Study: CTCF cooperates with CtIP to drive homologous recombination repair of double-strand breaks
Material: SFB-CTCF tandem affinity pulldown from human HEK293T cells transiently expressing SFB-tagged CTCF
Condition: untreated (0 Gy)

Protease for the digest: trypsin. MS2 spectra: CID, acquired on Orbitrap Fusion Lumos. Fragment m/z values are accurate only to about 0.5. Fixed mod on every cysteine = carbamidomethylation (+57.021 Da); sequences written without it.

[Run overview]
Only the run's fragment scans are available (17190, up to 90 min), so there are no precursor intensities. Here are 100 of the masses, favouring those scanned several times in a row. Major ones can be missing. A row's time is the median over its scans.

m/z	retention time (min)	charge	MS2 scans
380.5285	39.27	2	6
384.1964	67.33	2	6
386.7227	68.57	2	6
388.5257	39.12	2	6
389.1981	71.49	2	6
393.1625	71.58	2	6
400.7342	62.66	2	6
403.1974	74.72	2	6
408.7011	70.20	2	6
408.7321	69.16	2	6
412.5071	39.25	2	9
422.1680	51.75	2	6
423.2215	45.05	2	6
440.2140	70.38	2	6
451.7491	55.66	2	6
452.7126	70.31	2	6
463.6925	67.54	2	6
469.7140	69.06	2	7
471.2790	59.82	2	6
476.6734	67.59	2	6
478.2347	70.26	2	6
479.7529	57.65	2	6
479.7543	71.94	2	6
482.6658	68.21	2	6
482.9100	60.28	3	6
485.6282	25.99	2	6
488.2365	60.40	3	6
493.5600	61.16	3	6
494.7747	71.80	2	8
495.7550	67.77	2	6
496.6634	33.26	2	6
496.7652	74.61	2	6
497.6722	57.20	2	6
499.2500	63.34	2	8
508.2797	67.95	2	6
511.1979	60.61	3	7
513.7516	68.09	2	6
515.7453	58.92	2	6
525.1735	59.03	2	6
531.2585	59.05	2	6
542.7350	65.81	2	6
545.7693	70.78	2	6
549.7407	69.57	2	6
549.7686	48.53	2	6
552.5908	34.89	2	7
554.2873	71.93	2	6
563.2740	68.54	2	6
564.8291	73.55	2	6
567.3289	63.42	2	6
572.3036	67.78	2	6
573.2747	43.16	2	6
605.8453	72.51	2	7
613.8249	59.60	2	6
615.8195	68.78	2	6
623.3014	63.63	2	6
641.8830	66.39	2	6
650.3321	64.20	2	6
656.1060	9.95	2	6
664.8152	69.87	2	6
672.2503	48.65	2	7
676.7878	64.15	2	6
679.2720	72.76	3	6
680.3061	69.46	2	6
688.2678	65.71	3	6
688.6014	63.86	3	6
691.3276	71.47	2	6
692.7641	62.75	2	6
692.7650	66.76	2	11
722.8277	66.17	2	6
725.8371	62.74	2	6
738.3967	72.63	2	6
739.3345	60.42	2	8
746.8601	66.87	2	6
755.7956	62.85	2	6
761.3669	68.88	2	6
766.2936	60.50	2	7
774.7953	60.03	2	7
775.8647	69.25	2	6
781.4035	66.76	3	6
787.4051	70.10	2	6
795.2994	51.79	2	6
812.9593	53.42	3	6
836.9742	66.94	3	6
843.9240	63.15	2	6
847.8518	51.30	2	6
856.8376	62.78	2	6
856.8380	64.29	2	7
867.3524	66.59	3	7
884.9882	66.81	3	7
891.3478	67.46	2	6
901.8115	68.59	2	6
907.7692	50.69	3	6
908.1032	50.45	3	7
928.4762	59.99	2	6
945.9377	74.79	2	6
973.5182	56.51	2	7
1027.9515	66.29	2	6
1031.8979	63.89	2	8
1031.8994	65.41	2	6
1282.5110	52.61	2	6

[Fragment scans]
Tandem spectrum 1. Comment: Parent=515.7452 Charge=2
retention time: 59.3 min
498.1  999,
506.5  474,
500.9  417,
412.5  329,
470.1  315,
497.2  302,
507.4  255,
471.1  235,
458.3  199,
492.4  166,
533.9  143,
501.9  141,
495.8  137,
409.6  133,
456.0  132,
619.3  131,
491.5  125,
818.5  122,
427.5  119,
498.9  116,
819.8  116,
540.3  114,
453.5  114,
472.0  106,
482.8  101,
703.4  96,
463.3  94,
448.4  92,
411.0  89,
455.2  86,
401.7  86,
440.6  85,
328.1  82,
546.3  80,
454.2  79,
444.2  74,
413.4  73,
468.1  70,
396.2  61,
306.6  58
Proposed sequence: DPDYQPPAK (prob. 0.99)
From: Transcriptional repressor CTCF (CTCF, P49711)
Fragment ions: 328.1 [b3], 412.5 [y4], 413.4 [y4+i], 458.3 [y8^2], 463.3 [a4], 506.5 [prec-H2O^2], 540.3 [y5], 619.3 [b5], 703.4 [y6], 818.5 [y7]

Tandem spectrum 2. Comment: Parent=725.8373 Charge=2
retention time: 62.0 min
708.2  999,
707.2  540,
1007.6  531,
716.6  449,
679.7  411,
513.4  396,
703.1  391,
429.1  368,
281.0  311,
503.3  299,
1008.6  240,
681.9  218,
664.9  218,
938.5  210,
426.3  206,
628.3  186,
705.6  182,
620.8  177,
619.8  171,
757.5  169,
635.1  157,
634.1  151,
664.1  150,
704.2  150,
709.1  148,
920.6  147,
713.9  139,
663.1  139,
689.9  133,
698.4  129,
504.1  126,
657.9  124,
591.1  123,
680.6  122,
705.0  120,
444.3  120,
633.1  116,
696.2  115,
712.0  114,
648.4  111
Proposed sequence: GDATVSYEDPPTAK (prob. 0.90)
From: RNA-binding protein EWS (EWSR1, Q01844)
Fragment ions: 426.3 [b5-H2O], 444.3 [b5], 503.3 [a6], 513.4 [y5], 628.3 [y6], 716.6 [prec-H2O^2], 757.5 [y7], 920.6 [y8], 938.5 [b9], 1007.6 [y9], 1008.6 [y9+i]

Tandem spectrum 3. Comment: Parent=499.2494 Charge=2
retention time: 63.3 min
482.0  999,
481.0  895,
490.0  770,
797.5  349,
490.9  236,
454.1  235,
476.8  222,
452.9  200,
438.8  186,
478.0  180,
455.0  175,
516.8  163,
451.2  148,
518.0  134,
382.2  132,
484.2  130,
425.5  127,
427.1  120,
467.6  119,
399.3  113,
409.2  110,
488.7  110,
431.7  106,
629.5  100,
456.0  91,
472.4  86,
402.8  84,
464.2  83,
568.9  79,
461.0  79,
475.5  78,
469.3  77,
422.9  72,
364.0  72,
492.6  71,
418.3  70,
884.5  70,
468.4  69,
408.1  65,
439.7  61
Proposed sequence: LSYNTASNK (prob. 0.95)
From: Large ribosomal subunit protein eL34 (RPL34, P49207)
Fragment ions: 364.0 [b3], 399.3 [y7^2], 490.0 [prec-H2O^2], 797.5 [y7], 884.5 [y8]

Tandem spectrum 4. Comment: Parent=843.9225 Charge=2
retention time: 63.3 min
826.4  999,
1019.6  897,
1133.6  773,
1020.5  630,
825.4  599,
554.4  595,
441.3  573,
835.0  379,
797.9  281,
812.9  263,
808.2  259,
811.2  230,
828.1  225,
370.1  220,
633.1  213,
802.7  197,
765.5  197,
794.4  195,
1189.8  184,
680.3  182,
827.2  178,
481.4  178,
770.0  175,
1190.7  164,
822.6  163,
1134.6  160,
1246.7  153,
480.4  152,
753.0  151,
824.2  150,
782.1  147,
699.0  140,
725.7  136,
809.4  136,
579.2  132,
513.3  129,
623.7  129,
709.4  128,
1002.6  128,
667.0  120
Proposed sequence: [Formyl]-NQVALNPQNTVFDAK (prob. 0.90)
From: Heat shock 70 kDa protein 1A (HSPA1A, P0DMV8)
Fragment ions: 370.1 [b3], 441.3 [b4], 480.4 [y4], 554.4 [b5], 579.2 [y5], 680.3 [y6], 765.5 [b7], 794.4 [y7], 835.0 [prec-H2O^2], 1002.6 [y9-NH3], 1019.6 [y9], 1020.5 [y9+i], 1133.6 [y10], 1134.6 [y10+i], 1189.8 [b11-H2O], 1190.7 [b11-H2O+i], 1246.7 [y11]

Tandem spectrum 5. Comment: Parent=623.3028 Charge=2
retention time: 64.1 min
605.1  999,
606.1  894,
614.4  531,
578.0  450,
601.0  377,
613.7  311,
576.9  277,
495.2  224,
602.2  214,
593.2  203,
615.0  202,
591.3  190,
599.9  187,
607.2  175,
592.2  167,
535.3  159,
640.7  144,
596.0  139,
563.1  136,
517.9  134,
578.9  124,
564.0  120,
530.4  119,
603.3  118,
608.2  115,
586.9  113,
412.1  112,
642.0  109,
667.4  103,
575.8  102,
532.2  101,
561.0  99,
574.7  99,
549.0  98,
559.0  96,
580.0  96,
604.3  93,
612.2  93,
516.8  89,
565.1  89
Proposed sequence: no confident match

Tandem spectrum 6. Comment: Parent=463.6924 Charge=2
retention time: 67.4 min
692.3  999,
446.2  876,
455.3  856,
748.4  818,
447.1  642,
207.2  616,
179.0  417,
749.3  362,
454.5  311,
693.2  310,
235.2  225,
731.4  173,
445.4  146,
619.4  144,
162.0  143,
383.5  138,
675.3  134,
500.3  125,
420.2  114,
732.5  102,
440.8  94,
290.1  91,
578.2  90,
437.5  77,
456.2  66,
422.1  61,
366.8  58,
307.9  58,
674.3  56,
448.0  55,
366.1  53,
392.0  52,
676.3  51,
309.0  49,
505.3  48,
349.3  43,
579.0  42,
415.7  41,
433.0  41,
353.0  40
Proposed sequence: SFNRNEC (prob. 0.99)
Fragment ions: 162.0 [y1-NH3], 179.0 [y1], 207.2 [a2], 235.2 [b2], 290.1 [y2-H2O], 349.3 [b3], 420.2 [y6^2], 422.1 [y3], 454.5 [prec-H2O^2], 505.3 [b4], 578.2 [y4], 619.4 [b5], 674.3 [y5-H2O], 675.3 [y5-NH3], 676.3 [y5-NH3+i], 692.3 [y5], 693.2 [y5+i], 731.4 [b6-NH3], 732.5 [b6-NH3+i], 748.4 [b6], 749.3 [b6+i]

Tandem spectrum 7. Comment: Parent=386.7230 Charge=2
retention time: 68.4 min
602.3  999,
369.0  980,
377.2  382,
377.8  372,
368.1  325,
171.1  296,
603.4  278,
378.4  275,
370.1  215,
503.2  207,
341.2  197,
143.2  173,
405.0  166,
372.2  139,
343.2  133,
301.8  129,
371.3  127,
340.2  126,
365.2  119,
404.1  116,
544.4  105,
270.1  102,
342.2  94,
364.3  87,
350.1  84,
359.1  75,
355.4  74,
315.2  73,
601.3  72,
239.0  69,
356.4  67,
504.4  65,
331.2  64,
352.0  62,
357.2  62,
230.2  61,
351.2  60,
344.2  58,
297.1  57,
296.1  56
Proposed sequence: AVVVCPK (prob. 0.90)
From: Heterogeneous nuclear ribonucleoprotein U (HNRNPU, Q00839)
Fragment ions: 143.2 [a2], 171.1 [b2], 270.1 [b3], 301.8 [y5^2], 377.8 [prec-H2O^2], 404.1 [y3], 503.2 [y4], 504.4 [y4+i], 602.3 [y5], 603.4 [y5+i]

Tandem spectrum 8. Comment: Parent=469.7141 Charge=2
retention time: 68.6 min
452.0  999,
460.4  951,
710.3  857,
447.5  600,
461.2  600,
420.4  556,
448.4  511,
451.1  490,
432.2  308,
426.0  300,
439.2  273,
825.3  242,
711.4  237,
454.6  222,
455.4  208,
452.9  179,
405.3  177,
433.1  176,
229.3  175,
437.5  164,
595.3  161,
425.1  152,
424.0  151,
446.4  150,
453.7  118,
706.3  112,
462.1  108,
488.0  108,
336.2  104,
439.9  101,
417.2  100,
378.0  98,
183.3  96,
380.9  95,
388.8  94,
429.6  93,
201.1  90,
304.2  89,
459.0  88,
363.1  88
Proposed sequence: LDDYQER (prob. 0.99)
From: Caprin-1 (CAPRIN1, Q14444)
Fragment ions: 201.1 [a2], 229.3 [b2], 304.2 [y2], 432.2 [y3], 460.4 [prec-H2O^2], 595.3 [y4], 710.3 [y5], 711.4 [y5+i], 825.3 [y6]

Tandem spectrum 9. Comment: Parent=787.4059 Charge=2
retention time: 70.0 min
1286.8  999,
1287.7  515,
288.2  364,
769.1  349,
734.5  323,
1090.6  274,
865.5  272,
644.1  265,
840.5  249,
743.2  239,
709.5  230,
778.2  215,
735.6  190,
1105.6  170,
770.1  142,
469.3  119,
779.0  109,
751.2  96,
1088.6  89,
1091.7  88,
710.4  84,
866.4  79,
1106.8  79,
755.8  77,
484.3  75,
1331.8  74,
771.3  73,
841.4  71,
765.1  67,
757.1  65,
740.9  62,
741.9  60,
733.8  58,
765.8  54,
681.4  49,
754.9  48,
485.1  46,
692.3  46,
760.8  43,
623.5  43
Proposed sequence: GGKPEPPAMPQPVPTA (prob. 0.99)
From: Small ribosomal subunit protein uS3 (RPS3, P23396)
Fragment ions: 288.2 [y3], 469.3 [b5], 484.3 [y5], 644.1 [b13^2], 709.5 [y7], 710.4 [y7+i], 734.5 [b8], 735.6 [b8+i], 743.2 [b15^2], 840.5 [y8], 841.4 [y8+i], 865.5 [b9], 866.4 [b9+i], 1088.6 [y11-NH3], 1090.6 [b11], 1091.7 [b11+i], 1105.6 [y11], 1106.8 [y11+i], 1286.8 [b13], 1287.7 [b13+i], 1331.8 [y13]

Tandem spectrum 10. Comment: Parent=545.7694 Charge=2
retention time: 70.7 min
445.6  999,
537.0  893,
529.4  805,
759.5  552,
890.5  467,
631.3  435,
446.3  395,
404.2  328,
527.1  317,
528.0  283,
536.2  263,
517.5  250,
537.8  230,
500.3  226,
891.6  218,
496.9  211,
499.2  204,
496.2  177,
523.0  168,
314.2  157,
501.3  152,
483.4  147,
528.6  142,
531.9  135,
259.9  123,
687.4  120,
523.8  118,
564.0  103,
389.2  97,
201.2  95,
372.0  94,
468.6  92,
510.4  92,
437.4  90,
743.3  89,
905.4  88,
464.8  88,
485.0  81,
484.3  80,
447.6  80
Proposed sequence: VTMQNLNDR (prob. 0.99)
From: Keratin, type I cytoskeletal 10 (KRT10, P13645) (or a close relative), a common contaminant
Fragment ions: 201.2 [b2], 314.2 [b3-H2O], 404.2 [y3], 445.6 [y7^2], 496.2 [y8^2], 500.3 [y4-NH3], 537.0 [prec-H2O^2], 631.3 [y5], 687.4 [b6], 759.5 [y6], 890.5 [y7], 891.6 [y7+i]

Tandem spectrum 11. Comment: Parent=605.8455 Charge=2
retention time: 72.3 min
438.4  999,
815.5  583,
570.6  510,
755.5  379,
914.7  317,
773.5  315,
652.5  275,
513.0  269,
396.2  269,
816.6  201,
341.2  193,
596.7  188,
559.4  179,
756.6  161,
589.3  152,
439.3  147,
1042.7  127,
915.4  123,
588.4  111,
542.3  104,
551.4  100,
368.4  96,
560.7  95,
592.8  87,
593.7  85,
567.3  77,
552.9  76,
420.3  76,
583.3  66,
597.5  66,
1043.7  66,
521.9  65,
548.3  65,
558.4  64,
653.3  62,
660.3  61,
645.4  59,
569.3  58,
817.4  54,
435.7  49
Proposed sequence: APQVYTIPPPK (prob. 0.99)
Fragment ions: 341.2 [y3], 368.4 [a4], 396.2 [b4], 420.3 [y4-H2O], 438.4 [y4], 439.3 [y4+i], 513.0 [y9-H2O^2], 521.9 [y9^2], 542.3 [b5-NH3], 551.4 [y5], 559.4 [b5], 570.6 [y10^2], 596.7 [prec-H2O^2], 652.5 [y6], 653.3 [y6+i], 660.3 [b6], 755.5 [b7-H2O], 756.6 [b7-H2O+i], 773.5 [b7], 815.5 [y7], 816.6 [y7+i], 914.7 [y8], 1042.7 [y9], 1043.7 [y9+i]

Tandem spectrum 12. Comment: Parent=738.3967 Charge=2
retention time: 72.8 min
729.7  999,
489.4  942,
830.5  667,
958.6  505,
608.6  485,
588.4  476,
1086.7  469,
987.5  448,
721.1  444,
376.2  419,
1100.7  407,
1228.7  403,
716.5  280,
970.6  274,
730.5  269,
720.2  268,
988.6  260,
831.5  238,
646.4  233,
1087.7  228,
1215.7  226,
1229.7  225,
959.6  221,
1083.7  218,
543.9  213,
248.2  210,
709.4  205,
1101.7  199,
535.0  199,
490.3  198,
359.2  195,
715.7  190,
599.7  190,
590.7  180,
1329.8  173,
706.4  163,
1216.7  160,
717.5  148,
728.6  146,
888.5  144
Proposed sequence: FLEQQNQVLQTK (prob. 0.99)
From: Keratin, type II cytoskeletal 1 (KRT1, P04264) (or a close relative), a common contaminant
Fragment ions: 248.2 [y2], 359.2 [y3-NH3], 376.2 [y3], 489.4 [y4], 535.0 [y9-H2O^2], 543.9 [y9^2], 588.4 [y5], 608.6 [y10^2], 646.4 [b5], 716.5 [y6], 717.5 [y6+i], 729.7 [prec-H2O^2], 830.5 [y7], 831.5 [y7+i], 888.5 [b7], 958.6 [y8], 959.6 [y8+i], 970.6 [b8-NH3], 987.5 [b8], 988.6 [b8+i], 1083.7 [b9-NH3], 1086.7 [y9], 1087.7 [y9+i], 1100.7 [b9], 1101.7 [b9+i], 1215.7 [y10], 1216.7 [y10+i], 1228.7 [b10], 1229.7 [b10+i], 1329.8 [b11]

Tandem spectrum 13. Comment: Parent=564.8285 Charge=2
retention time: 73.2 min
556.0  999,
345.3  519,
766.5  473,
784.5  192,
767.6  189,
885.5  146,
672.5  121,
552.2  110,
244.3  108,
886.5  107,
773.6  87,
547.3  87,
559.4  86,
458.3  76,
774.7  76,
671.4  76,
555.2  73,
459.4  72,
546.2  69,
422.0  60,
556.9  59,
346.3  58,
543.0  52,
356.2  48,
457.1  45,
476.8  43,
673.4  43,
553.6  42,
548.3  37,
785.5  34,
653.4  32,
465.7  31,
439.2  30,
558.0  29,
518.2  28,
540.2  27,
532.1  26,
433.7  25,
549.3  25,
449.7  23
Proposed sequence: [Formyl]-DVLTITLTPK (prob. 0.85)
Fragment ions: 244.3 [y2], 345.3 [y3], 356.2 [b3], 439.2 [b4-H2O], 457.1 [b4], 458.3 [y4], 556.0 [prec-H2O^2], 559.4 [y5], 653.4 [b6-H2O], 671.4 [b6], 672.5 [y6], 673.4 [y6+i], 766.5 [b7-H2O], 767.6 [b7-H2O+i], 773.6 [y7], 784.5 [b7], 785.5 [b7+i], 885.5 [b8]

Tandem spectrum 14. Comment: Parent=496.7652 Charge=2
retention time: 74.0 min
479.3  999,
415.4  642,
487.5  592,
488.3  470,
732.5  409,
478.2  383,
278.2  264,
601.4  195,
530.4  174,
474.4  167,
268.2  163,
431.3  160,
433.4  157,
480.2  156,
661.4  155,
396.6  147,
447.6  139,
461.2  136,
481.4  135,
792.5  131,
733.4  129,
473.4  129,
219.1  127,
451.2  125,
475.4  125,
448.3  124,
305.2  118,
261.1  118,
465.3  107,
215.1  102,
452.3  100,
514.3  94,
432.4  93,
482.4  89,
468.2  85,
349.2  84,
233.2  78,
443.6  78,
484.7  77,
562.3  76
Proposed sequence: YPMAVGLNK (prob. 0.99)
From: Large ribosomal subunit protein eL36 (RPL36, Q9Y3U8)
Fragment ions: 233.2 [a2], 261.1 [b2 or y2], 415.4 [y8^2], 431.3 [y4], 487.5 [prec-H2O^2], 530.4 [y5], 562.3 [b5], 601.4 [y6], 732.5 [y7], 733.4 [y7+i]

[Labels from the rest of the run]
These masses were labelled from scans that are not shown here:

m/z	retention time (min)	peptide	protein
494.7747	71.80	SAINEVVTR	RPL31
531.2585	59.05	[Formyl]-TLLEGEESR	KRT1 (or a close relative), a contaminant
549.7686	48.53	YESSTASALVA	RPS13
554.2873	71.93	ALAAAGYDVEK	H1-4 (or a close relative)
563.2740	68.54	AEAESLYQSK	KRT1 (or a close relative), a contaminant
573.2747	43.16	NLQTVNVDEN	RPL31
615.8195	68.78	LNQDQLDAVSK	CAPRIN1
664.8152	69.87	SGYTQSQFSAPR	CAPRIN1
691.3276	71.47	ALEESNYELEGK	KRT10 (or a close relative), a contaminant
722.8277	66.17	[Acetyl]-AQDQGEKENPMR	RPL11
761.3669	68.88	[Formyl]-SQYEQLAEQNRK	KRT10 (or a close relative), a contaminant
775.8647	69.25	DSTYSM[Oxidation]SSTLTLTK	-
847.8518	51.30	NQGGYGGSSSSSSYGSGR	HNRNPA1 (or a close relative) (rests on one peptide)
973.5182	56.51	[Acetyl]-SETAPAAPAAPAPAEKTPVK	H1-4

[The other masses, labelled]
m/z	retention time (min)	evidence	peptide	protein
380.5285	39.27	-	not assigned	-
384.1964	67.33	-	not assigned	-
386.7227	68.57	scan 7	AVVVCPK	HNRNPU
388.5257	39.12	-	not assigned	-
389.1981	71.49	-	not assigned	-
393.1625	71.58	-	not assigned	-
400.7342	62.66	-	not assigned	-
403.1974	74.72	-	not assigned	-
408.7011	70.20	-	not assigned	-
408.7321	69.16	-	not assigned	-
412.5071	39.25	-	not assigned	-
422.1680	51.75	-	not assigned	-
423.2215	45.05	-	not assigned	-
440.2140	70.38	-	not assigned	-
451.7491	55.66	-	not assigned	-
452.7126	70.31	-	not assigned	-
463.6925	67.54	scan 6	SFNRNEC	-
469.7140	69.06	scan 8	LDDYQER	CAPRIN1
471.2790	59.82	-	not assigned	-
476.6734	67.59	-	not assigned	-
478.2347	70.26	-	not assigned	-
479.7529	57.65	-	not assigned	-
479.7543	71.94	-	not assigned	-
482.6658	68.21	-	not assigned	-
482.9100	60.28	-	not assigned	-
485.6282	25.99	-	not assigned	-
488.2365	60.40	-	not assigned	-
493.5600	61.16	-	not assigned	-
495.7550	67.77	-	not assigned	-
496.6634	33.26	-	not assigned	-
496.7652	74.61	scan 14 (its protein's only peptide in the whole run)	YPMAVGLNK	RPL36 (rests on one peptide)
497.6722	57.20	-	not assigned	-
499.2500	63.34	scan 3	LSYNTASNK	RPL34
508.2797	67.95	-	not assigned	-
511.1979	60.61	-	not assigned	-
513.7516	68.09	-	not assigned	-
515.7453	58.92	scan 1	DPDYQPPAK	CTCF
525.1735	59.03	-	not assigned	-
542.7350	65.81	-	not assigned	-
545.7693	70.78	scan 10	VTMQNLNDR	KRT10 (or a close relative), a contaminant
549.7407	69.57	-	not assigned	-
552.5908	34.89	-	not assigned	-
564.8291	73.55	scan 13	[Formyl]-DVLTITLTPK	-
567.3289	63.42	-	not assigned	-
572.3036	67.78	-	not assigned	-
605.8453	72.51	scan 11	APQVYTIPPPK	-
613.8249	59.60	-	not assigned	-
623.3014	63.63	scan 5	not assigned	-
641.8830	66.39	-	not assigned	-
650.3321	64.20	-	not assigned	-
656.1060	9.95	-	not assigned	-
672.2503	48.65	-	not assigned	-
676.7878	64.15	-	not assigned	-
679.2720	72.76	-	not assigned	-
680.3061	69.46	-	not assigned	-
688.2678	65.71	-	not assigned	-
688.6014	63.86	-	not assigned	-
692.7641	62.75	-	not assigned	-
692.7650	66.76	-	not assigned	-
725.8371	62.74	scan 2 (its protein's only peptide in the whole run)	GDATVSYEDPPTAK	EWSR1 (rests on one peptide)
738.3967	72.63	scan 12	FLEQQNQVLQTK	KRT1 (or a close relative), a contaminant
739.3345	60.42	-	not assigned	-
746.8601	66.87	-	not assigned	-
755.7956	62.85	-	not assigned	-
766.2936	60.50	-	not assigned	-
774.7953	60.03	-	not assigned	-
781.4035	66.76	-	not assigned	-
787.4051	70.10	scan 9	GGKPEPPAMPQPVPTA	RPS3
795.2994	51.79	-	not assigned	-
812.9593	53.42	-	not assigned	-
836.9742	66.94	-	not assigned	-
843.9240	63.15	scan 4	[Formyl]-NQVALNPQNTVFDAK	HSPA1A
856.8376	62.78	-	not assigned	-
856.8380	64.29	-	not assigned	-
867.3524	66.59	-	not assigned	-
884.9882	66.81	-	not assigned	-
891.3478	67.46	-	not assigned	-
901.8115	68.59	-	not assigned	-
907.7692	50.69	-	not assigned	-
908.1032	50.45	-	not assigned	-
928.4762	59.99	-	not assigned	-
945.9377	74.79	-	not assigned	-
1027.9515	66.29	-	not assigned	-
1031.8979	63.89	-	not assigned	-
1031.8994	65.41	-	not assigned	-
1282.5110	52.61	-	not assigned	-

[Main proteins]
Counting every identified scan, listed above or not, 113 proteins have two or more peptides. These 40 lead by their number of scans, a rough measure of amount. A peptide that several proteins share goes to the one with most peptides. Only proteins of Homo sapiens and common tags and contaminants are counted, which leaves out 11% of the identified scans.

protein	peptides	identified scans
Transcriptional repressor CTCF (CTCF, P49711)	18	140
Trypsin (P00761, Sus scrofa), a common contaminant	5	108
Keratin, type II cytoskeletal 1 (KRT1, P04264), a common contaminant	22	98
ATP-dependent RNA helicase A (DHX9, Q08211)	28	76
Heterogeneous nuclear ribonucleoprotein U (HNRNPU, Q00839)	22	73
Keratin, type I cytoskeletal 10 (KRT10, P13645), a common contaminant	19	66
Heat shock 70 kDa protein 1A (HSPA1A, P0DMV8)	19	61
Keratin, type I cytoskeletal 9 (KRT9, P35527), a common contaminant	12	55
Nucleolin (NCL, P19338)	26	51
Heat shock cognate 71 kDa protein (HSPA8, P11142)	16	32
Keratin, type II cytoskeletal 2 epidermal (KRT2, P35908), a common contaminant	12	31
Poly [ADP-ribose] polymerase 1 (PARP1, P09874)	11	28
Caprin-1 (CAPRIN1, Q14444)	10	28
Large ribosomal subunit protein eL31 (RPL31, P62899)	3	26
Small ribosomal subunit protein uS13 (RPS18, P62269)	6	24
Insulin receptor substrate 4 (IRS4, O14654)	12	23
Small ribosomal subunit protein eS1 (RPS3A, P61247)	8	21
Nucleolar RNA helicase 2 (DDX21, Q9NR30)	12	20
Small ribosomal subunit protein eS19 (RPS19, P39019)	3	17
Large ribosomal subunit protein eL29 (RPL29, P47914)	2	16
Large ribosomal subunit protein uL5 (RPL11, P62913)	5	15
Small ribosomal subunit protein uS11 (RPS14, P62263)	2	15
ATP-dependent RNA helicase DHX30 (DHX30, Q7L2E3)	10	14
Heterogeneous nuclear ribonucleoprotein Q (SYNCRIP, O60506)	8	14
Small ribosomal subunit protein uS3 (RPS3, P23396)	8	14
Transcription intermediary factor 1-beta (TRIM28, Q13263)	6	14
Histone H1.4 (H1-4, P10412)	6	14
Small ribosomal subunit protein eS8 (RPS8, P62241)	5	14
Small ribosomal subunit protein uS9 (RPS16, P62249)	6	13
Microtubule-associated protein 4 (MAP4, P27816)	4	13
Immunoglobulin kappa variable 2D-26 (IGKV2D-26, A0A0A0MRZ7) (or a close relative)	3	13
Probable ATP-dependent RNA helicase DDX5 (DDX5, P17844)	8	12
Interleukin enhancer-binding factor 3 (ILF3, Q12906)	8	12
Ras GTPase-activating protein-binding protein 1 (G3BP1, Q13283)	6	12
Small ribosomal subunit protein uS15 (RPS13, P62277)	4	11
Small ribosomal subunit protein uS7 (RPS5, P46782)	4	11
Probable ATP-dependent RNA helicase DDX17 (DDX17, Q92841)	4	11
Probable ATP-dependent RNA helicase DHX37 (DHX37, Q8IY37)	7	10
Large ribosomal subunit protein uL23 (RPL23A, P62750)	6	10
Keratin, type I cytoskeletal 14 (KRT14, P02533), a common contaminant	5	10